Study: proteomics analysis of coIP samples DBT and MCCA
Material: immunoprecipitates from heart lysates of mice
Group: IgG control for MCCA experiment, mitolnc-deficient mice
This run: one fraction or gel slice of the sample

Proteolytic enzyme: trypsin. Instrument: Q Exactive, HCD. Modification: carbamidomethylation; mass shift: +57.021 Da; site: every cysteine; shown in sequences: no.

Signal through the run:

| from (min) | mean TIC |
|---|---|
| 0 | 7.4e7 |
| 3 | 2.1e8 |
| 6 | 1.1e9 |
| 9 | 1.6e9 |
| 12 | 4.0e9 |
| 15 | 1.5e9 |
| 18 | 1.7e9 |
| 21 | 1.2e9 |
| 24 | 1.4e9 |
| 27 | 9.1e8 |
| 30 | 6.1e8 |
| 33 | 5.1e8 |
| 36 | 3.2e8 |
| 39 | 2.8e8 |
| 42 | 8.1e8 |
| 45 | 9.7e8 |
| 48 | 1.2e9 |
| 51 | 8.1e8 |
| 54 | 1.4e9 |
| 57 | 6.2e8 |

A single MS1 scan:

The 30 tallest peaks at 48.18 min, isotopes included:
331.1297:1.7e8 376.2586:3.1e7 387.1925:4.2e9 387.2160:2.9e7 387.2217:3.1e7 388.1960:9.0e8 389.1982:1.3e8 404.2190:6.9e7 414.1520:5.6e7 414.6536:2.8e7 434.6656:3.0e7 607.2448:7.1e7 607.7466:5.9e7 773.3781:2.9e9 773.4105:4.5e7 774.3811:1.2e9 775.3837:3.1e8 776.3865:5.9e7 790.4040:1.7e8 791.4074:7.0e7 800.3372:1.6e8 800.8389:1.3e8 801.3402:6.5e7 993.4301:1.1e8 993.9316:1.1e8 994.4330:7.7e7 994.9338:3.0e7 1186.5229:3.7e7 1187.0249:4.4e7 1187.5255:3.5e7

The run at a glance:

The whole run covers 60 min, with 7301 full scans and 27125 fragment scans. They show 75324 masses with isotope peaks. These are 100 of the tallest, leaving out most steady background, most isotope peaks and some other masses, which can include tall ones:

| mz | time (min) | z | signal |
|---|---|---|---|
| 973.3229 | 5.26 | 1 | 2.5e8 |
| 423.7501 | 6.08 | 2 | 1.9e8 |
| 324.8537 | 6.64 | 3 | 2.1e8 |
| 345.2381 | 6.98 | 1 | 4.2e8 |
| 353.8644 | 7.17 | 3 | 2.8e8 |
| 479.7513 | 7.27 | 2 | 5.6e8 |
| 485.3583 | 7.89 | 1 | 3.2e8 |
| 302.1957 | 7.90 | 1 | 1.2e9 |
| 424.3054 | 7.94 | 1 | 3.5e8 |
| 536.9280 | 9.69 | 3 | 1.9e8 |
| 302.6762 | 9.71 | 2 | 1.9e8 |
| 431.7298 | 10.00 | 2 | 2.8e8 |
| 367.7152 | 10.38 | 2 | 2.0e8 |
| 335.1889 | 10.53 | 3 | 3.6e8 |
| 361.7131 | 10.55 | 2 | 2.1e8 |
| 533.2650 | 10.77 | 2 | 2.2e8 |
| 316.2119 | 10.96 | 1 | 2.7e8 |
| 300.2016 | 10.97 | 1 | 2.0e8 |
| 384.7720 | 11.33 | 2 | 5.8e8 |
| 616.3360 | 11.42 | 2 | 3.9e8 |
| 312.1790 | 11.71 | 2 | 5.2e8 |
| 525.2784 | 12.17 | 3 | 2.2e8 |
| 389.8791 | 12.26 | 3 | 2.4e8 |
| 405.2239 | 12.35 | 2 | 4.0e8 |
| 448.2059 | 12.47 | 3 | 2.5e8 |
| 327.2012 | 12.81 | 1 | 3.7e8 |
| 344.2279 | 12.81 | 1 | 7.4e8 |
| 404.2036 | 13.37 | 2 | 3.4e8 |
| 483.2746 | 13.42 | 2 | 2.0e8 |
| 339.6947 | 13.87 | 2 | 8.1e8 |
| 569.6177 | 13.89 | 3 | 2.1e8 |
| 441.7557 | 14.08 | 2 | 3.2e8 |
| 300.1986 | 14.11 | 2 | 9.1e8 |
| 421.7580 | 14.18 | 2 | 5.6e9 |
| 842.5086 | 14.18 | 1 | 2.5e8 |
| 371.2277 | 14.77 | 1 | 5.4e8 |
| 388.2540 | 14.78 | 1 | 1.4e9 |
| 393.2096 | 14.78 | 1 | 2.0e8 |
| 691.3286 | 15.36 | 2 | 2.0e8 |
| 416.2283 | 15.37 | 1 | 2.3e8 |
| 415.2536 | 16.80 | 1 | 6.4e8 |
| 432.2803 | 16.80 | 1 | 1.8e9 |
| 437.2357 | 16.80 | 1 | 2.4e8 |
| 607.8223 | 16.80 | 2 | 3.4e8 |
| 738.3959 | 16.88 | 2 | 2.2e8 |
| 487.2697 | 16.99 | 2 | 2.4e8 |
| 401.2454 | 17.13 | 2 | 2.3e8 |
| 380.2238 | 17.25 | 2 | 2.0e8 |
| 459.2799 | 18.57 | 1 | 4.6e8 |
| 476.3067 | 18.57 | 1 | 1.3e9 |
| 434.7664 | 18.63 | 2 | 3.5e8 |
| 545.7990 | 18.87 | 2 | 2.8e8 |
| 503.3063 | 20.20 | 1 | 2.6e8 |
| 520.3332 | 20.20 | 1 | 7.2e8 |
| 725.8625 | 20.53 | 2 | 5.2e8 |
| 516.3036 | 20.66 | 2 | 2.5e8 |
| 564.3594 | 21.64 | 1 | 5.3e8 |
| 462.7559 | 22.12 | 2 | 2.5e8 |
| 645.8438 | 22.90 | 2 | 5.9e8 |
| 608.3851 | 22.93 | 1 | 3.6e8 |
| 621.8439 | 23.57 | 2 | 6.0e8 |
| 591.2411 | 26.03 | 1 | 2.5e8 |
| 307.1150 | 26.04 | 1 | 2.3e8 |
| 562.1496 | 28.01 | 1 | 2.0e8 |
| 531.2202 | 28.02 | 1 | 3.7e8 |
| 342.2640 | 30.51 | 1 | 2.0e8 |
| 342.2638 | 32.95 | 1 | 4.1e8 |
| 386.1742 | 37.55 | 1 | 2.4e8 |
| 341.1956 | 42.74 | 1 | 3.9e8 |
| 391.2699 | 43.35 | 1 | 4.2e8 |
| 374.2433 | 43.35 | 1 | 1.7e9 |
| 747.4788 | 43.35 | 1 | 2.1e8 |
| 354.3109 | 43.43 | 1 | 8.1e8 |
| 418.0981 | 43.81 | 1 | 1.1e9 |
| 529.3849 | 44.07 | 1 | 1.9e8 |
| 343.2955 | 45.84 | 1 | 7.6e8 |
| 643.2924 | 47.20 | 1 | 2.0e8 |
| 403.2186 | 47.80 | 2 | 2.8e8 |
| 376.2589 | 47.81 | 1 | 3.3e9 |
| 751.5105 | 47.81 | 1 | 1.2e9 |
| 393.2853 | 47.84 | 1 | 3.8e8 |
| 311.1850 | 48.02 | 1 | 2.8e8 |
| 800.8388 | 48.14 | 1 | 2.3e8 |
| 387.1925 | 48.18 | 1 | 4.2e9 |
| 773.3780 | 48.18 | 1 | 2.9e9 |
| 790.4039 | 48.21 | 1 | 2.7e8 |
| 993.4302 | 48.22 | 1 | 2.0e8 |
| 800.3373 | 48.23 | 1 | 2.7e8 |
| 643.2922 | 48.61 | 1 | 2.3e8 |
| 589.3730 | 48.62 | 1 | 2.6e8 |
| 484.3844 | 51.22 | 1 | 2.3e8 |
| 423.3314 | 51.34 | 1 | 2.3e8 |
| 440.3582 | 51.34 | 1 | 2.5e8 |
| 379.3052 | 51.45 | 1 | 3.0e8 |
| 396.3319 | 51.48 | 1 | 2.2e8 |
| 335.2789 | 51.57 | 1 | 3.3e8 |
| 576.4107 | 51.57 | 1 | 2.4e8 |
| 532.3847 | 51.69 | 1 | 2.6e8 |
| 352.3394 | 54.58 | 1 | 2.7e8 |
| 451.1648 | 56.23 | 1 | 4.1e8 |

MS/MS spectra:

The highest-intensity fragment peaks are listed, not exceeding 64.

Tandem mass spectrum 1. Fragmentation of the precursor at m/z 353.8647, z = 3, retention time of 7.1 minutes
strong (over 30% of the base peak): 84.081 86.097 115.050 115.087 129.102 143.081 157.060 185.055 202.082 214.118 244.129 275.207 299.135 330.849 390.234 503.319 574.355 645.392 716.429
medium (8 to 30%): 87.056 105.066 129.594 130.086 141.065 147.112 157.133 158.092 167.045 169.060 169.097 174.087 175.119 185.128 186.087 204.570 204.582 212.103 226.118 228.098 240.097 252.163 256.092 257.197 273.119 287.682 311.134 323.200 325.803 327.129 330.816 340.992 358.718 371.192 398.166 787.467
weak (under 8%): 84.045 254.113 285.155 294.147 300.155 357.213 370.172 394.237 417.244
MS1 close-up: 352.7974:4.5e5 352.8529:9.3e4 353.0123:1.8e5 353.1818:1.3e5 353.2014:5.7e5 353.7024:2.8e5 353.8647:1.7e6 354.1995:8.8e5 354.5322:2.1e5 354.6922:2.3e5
Sequence: SNAAAAALDKK
P(correct): 99%
Alternatives: -
Peak assignments: imm K-NH3 84.081, imm L/I 86.097, imm N 87.056, internal AA-CO 115.087, y1-H2O 129.102, y2-NH3++ 129.594, y1-NH3 130.086, internal AA 143.081, y1 147.112, internal AL-CO 157.133, internal NA-CO 158.092, a2 174.087, b2-NH3 185.055, internal AL 185.128, internal NA 186.087, b2 202.082, internal AAA 214.118, internal DK 244.129, y4++ 252.163, b3-NH3 256.092, y2-H2O 257.197, b3 273.119, y2 275.207, internal AAAA 285.155, y5++ 287.682, internal ALD 300.155, y6++ 323.200, b4-NH3 327.129, internal LDK 357.213, y7++ 358.718, internal AALD 371.192, y3 390.234, y8++ 394.237, b5-NH3 398.166, y4 503.319, y5 574.355, y6 645.392, y7 716.429, y8 787.467

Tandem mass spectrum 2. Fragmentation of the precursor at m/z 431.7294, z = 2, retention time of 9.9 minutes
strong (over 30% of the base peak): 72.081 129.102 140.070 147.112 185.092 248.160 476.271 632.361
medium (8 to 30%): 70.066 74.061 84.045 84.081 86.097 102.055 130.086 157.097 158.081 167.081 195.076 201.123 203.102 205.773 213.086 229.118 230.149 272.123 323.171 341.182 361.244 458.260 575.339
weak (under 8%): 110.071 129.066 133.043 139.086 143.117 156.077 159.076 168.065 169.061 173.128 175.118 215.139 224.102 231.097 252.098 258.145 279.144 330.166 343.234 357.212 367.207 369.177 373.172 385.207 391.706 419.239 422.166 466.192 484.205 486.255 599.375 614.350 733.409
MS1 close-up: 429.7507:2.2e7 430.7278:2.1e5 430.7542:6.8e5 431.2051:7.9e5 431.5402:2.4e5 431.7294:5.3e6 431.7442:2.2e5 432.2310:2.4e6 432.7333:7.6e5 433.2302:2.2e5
Sequence: ETGVDLTK
P(correct): 99%
Alternatives: -
Peak assignments: imm V 72.081, imm T 74.061, imm E-H2O 84.045, imm K-NH3 84.081, imm L/I 86.097, a1 102.055, y1-H2O 129.102, y1-NH3 130.086, y1 147.112, internal GV 157.097, internal TG 159.076, internal DL-CO 201.123, a2 203.102, b2-H2O 213.086, internal LT 215.139, internal DL 229.118, y2-H2O 230.149, b2 231.097, y2 248.160, internal TGV 258.145, internal GVD 272.123, internal DLT 330.166, y3-H2O 343.234, y3 361.244, y7++ 367.207, b4-H2O 369.177, internal TGVD 373.172, internal GVDL 385.207, y4-H2O 458.260, y4 476.271, b5-H2O 484.205, y5 575.339, y6-H2O 614.350, y6 632.361, y7 733.409

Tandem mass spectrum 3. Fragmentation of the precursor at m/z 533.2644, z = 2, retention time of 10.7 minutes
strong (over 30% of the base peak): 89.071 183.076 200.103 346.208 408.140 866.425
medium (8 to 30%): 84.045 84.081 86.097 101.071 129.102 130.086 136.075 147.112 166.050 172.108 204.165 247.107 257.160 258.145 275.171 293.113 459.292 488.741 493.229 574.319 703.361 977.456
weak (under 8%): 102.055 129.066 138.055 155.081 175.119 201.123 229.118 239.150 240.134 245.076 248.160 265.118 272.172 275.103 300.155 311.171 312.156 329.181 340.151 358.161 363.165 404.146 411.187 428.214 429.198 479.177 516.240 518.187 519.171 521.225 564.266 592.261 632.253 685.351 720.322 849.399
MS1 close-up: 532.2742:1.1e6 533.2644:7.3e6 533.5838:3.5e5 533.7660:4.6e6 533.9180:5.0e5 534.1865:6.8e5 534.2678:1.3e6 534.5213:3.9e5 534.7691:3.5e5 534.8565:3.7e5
Sequence: AQYEDIAQK
P(correct): 99%
Alternatives: -
Peak assignments: imm E-H2O 84.045, imm K-NH3 84.081, imm L/I 86.097, imm Q 101.071, imm E 102.055, y1-H2O 129.102, y1-NH3 130.086, imm Y 136.075, y1 147.112, a2 172.108, b2-NH3 183.076, b2 200.103, internal DI-CO 201.123, internal DI 229.118, internal ED 245.076, y2-H2O 257.160, y2-NH3 258.145, internal YE-CO 265.118, internal YE-H2O 275.103, y2 275.171, internal YE 293.113, internal DIA 300.155, y3-NH3 329.181, internal EDI-H2O 340.151, y3 346.208, internal EDI 358.161, b3 363.165, internal YED 408.140, internal DIAQ 428.214, internal EDIA 429.198, y4 459.292, y8-H2O++ 488.741, internal YEDI 521.225, y5 574.319, y6-H2O 685.351, y6 703.361, b6 720.322, y7-NH3 849.399, y7 866.425, y8-NH3 977.456

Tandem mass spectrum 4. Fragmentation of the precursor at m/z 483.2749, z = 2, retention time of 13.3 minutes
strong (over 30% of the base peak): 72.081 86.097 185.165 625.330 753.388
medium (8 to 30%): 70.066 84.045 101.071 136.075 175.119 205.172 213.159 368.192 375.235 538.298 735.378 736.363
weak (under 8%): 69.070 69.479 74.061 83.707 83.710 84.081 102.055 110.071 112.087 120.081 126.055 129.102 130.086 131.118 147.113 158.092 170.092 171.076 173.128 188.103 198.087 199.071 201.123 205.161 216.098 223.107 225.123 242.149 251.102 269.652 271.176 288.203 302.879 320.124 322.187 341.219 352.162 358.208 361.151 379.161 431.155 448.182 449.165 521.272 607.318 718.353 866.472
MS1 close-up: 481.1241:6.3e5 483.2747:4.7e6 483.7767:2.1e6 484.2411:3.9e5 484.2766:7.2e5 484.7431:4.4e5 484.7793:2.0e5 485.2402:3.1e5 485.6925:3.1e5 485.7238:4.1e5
Sequence: VIQSYSIR
P(correct): 99%
Alternatives: -
Peak assignments: imm V 72.081, imm Q-NH3 84.045, imm L/I 86.097, imm Q 101.071, imm R-NH3 112.087, imm Y 136.075, y1-NH3 158.092, internal SI-CO 173.128, y1 175.119, a2 185.165, internal QS-CO 188.103, internal QS-H2O 198.087, internal SI 201.123, b2 213.159, internal QS 216.098, internal SY-CO 223.107, internal IQ 242.149, internal SY 251.102, y4++ 269.652, y2-NH3 271.176, y2 288.203, b3 341.219, y3-NH3 358.208, internal QSY-H2O 361.151, y6-H2O++ 368.192, y3 375.235, internal QSY 379.161, y4-NH3 521.272, y4 538.298, y5-H2O 607.318, y5 625.330, y6-H2O 735.378, y6-NH3 736.363, y6 753.388, y7 866.472

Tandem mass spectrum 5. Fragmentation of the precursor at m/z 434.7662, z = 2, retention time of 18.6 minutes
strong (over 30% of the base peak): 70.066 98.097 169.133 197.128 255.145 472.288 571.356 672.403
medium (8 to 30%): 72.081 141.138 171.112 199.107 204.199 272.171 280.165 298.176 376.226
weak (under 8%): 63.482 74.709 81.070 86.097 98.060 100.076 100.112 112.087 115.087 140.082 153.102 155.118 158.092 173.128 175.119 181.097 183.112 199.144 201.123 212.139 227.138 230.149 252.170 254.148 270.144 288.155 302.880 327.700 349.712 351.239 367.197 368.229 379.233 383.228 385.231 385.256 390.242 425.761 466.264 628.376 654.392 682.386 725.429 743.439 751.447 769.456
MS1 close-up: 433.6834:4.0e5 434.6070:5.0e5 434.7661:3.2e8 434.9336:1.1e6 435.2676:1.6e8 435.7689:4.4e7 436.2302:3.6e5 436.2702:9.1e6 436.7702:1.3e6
Sequence: (+26)-VATVSLPR
P(correct): 70%
Alternatives: -
Peak assignments: imm P 70.066, imm V 72.081, imm L/I 86.097, a1 98.097, imm R-NH3 112.087, y1-NH3 158.092, a2 169.133, internal TV-CO 173.128, y1 175.119, internal TV-H2O 183.112, b2 197.128, internal TV 201.123, y2-NH3 255.145, internal TVS-H2O 270.144, y2 272.171, b3-H2O 280.165, internal TVS 288.155, b3 298.176, y6-H2O++ 327.700, y3-NH3 368.229, b4-H2O 379.233, y3 385.256, precursor-H2O++ 425.761, b5-H2O 466.264, y4 472.288, y5 571.356, y6-H2O 654.392, y6 672.403, y7-H2O 725.429, y7 743.439

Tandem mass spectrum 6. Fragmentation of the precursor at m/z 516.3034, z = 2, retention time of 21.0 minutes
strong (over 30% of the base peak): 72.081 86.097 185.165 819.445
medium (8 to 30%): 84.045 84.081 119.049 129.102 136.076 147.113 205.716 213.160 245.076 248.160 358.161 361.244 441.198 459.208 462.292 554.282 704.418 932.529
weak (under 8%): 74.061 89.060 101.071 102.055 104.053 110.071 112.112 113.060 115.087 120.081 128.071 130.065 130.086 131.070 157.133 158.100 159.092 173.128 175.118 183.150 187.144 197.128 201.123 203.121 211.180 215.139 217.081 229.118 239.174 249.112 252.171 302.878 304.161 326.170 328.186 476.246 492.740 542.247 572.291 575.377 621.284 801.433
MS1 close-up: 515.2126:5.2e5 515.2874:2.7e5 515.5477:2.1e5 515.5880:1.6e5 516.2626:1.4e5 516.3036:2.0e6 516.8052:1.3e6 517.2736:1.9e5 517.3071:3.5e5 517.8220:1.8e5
Sequence: VLDELTLTK
P(correct): 99%
Alternatives: -
Peak assignments: imm V 72.081, imm T 74.061, imm E-H2O 84.045, imm K-NH3 84.081, imm L/I 86.097, imm E 102.055, y1-H2O 129.102, y1-NH3 130.086, y1 147.113, a2 185.165, internal LT-CO 187.144, internal LT-H2O 197.128, internal LD-CO 201.123, b2 213.160, internal LT 215.139, internal DE-CO 217.081, internal LD 229.118, internal DE 245.076, y2 248.160, b3 328.186, internal LDE 358.161, y3 361.244, internal DELT 459.208, y4 462.292, y5 575.377, y6 704.418, y7-H2O 801.433, y7 819.445, y8 932.529

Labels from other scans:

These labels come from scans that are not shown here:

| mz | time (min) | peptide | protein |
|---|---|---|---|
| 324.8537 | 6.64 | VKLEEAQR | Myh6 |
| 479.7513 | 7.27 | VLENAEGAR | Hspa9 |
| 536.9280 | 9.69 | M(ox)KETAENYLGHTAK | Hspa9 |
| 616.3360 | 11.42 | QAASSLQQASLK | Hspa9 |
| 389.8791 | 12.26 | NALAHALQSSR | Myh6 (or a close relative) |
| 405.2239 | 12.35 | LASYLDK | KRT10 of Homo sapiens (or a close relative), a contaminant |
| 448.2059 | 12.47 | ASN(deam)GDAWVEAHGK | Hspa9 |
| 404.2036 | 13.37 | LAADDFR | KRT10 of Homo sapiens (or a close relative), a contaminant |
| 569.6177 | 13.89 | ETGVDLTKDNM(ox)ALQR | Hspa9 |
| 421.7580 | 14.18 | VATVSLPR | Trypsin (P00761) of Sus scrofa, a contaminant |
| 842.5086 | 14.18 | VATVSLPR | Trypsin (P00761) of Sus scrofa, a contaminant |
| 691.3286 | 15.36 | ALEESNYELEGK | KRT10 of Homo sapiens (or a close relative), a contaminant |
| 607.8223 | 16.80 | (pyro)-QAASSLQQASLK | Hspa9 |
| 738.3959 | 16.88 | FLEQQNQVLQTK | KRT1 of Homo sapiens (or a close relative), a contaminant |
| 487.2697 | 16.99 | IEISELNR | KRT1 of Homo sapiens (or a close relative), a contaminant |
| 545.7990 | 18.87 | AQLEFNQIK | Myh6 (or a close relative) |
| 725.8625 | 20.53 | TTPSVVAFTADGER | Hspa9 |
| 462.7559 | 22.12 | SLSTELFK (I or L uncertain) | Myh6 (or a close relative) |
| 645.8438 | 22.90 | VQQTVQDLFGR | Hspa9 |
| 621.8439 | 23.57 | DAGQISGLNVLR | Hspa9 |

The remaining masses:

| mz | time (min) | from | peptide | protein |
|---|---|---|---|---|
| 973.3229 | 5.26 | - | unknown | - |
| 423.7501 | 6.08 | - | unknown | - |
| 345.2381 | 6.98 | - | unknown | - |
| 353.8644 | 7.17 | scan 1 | SNAAAAALDKK | Myh6 (or a close relative) |
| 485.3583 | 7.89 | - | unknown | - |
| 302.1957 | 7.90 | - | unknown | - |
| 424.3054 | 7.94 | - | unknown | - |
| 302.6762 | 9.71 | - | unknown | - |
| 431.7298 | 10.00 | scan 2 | ETGVDLTK | Hspa9 |
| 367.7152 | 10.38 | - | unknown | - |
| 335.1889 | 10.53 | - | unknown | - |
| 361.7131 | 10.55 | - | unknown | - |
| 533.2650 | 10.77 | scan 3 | AQYEDIAQK | KRT1 of Homo sapiens (or a close relative), a contaminant |
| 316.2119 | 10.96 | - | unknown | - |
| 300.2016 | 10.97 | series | probably an ethoxylated polymer, one of a series with steps of C2H4O | - |
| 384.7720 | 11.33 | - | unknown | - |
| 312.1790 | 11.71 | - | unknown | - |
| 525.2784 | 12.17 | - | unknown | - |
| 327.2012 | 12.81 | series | probably an ethoxylated polymer, one of a series with steps of C2H4O | - |
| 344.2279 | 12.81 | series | probably an ethoxylated polymer, one of a series with steps of C2H4O | - |
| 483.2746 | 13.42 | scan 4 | VIQSYSIR | Actn2 |
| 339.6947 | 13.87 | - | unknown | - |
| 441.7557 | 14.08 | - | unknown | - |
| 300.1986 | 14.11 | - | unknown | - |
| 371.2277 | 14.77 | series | probably an ethoxylated polymer, one of a series with steps of C2H4O | - |
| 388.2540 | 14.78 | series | probably an ethoxylated polymer, one of a series with steps of C2H4O | - |
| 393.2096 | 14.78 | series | probably an ethoxylated polymer, one of a series with steps of C2H4O | - |
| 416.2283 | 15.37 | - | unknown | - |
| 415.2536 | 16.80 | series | probably an ethoxylated polymer, one of a series with steps of C2H4O | - |
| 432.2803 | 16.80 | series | probably an ethoxylated polymer, one of a series with steps of C2H4O | - |
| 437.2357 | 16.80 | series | probably an ethoxylated polymer, one of a series with steps of C2H4O | - |
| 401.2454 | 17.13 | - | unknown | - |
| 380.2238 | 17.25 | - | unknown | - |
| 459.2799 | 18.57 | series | probably an ethoxylated polymer, one of a series with steps of C2H4O | - |
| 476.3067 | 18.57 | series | probably an ethoxylated polymer, one of a series with steps of C2H4O | - |
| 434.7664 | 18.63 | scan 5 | (+26)-VATVSLPR (uncertain) | Trypsin (P00761) of Sus scrofa, a contaminant, if the peptide is right |
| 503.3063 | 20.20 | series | probably an ethoxylated polymer, one of a series with steps of C2H4O | - |
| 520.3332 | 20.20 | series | probably an ethoxylated polymer, one of a series with steps of C2H4O | - |
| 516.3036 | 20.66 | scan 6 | VLDELTLTK | KRT10 of Homo sapiens (or a close relative), a contaminant |
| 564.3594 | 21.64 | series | probably an ethoxylated polymer, one of a series with steps of C2H4O | - |
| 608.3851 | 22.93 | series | probably an ethoxylated polymer, one of a series with steps of C2H4O | - |
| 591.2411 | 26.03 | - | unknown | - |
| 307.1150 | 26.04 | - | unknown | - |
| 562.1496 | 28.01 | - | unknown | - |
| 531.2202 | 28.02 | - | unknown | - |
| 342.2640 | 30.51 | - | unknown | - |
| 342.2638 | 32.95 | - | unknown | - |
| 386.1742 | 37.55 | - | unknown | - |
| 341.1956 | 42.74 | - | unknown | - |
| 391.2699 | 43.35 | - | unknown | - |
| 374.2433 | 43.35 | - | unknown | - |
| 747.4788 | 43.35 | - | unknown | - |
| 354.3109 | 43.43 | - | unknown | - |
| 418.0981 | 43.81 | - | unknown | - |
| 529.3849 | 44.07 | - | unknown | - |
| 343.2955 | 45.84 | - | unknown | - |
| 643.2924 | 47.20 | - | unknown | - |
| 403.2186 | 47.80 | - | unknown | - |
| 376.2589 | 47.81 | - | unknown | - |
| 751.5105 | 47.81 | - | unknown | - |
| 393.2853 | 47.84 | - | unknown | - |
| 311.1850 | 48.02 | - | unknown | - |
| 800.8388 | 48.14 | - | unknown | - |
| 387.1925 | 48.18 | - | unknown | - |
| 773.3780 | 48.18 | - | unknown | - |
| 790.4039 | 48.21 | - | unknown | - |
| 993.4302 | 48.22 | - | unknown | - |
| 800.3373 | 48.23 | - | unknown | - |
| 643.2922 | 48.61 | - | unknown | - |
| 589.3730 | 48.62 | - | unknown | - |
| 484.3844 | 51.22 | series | probably an ethoxylated polymer, one of a series with steps of C2H4O | - |
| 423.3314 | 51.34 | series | probably an ethoxylated polymer, one of a series with steps of C2H4O | - |
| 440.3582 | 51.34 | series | probably an ethoxylated polymer, one of a series with steps of C2H4O | - |
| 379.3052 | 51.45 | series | probably an ethoxylated polymer, one of a series with steps of C2H4O | - |
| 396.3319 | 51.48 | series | probably an ethoxylated polymer, one of a series with steps of C2H4O | - |
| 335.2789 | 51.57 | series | probably an ethoxylated polymer, one of a series with steps of C2H4O | - |
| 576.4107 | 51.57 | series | probably an ethoxylated polymer, one of a series with steps of C2H4O | - |
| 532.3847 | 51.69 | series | probably an ethoxylated polymer, one of a series with steps of C2H4O | - |
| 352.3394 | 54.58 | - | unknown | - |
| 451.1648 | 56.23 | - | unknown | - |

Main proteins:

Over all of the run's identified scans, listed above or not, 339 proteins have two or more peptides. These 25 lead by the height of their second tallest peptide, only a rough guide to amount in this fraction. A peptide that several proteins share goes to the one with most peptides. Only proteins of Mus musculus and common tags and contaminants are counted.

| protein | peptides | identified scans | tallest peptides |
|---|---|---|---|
| Stress-70 protein, mitochondrial (Hspa9, P38647) | 80 | 467 | 6.0e8 5.9e8 5.6e8 |
| Keratin, type I cytoskeletal 10 (KRT10, P13645, Homo sapiens), a common contaminant | 42 | 120 | 4.0e8 3.4e8 2.5e8 |
| Myosin-6 (Myh6, Q02566) | 167 | 525 | 2.8e8 2.8e8 2.5e8 |
| Keratin, type II cytoskeletal 1 (KRT1, P04264, Homo sapiens), a common contaminant | 51 | 161 | 2.4e8 2.3e8 2.2e8 |
| Alpha-actinin-2 (Actn2, Q9JI91) | 68 | 262 | 2.0e8 1.8e8 1.6e8 |
| Sarcoplasmic/endoplasmic reticulum calcium ATPase 2 (Atp2a2, O55143) | 72 | 270 | 1.8e8 1.7e8 1.6e8 |
| ADP/ATP translocase 1 (Slc25a4, P48962) | 21 | 50 | 1.9e8 1.7e8 9.9e7 |
| Keratin, type II cytoskeletal 2 epidermal (KRT2, P35908, Homo sapiens), a common contaminant | 41 | 91 | 1.9e8 1.4e8 1.3e8 |
| Trifunctional enzyme subunit alpha, mitochondrial (Hadha, Q8BMS1) | 32 | 79 | 1.3e8 9.4e7 8.9e7 |
| Glycogen phosphorylase, muscle form (Pygm, Q9WUB3) | 63 | 135 | 1.6e8 7.8e7 7.7e7 |
| Endoplasmic reticulum chaperone BiP (Hspa5, P20029) | 40 | 84 | 1.2e8 7.8e7 5.4e7 |
| Heat shock cognate 71 kDa protein (Hspa8, P63017) | 36 | 88 | 1.1e8 7.1e7 7.0e7 |
| Immunoglobulin heavy constant mu (Ighm, P01872) | 19 | 47 | 7.7e7 7.1e7 5.3e7 |
| ATP synthase F(1) complex subunit alpha, mitochondrial (Atp5f1a, Q03265) | 30 | 76 | 7.7e7 6.6e7 6.0e7 |
| Actin, alpha cardiac muscle 1 (Actc1, P68033) (or a close relative) | 18 | 39 | 8.3e7 6.3e7 5.4e7 |
| Immunoglobulin heavy constant gamma 2A (Ighg2a, P01865) (or a close relative) | 13 | 38 | 7.0e7 6.2e7 1.8e7 |
| MICOS complex subunit Mic60 (Immt, Q8CAQ8) | 57 | 109 | 6.6e7 5.8e7 5.2e7 |
| Isocitrate dehydrogenase [NADP], mitochondrial (Idh2, P54071) | 22 | 40 | 6.2e7 5.5e7 4.1e7 |
| Carnitine O-palmitoyltransferase 1, muscle isoform (Cpt1b, Q924X2) | 35 | 88 | 1.5e8 5.3e7 4.2e7 |
| Heterogeneous nuclear ribonucleoprotein U (Hnrnpu, Q8VEK3) | 28 | 49 | 4.8e7 4.8e7 4.3e7 |
| Glycogen phosphorylase, brain form (Pygb, Q8CI94) | 38 | 52 | 5.0e7 3.9e7 3.6e7 |
| Albumin (ALB, P02769, Bos taurus), a common contaminant | 31 | 52 | 5.5e7 3.8e7 3.3e7 |
| Glyceraldehyde-3-phosphate dehydrogenase (Gapdh, P16858) | 12 | 28 | 4.6e7 3.6e7 2.7e7 |
| ATP-dependent 6-phosphofructokinase, muscle type (Pfkm, P47857) | 29 | 57 | 5.8e7 3.4e7 2.6e7 |
| Keratin, type I cytoskeletal 9 (KRT9, P35527, Homo sapiens), a common contaminant | 25 | 59 | 9.9e7 3.2e7 3.0e7 |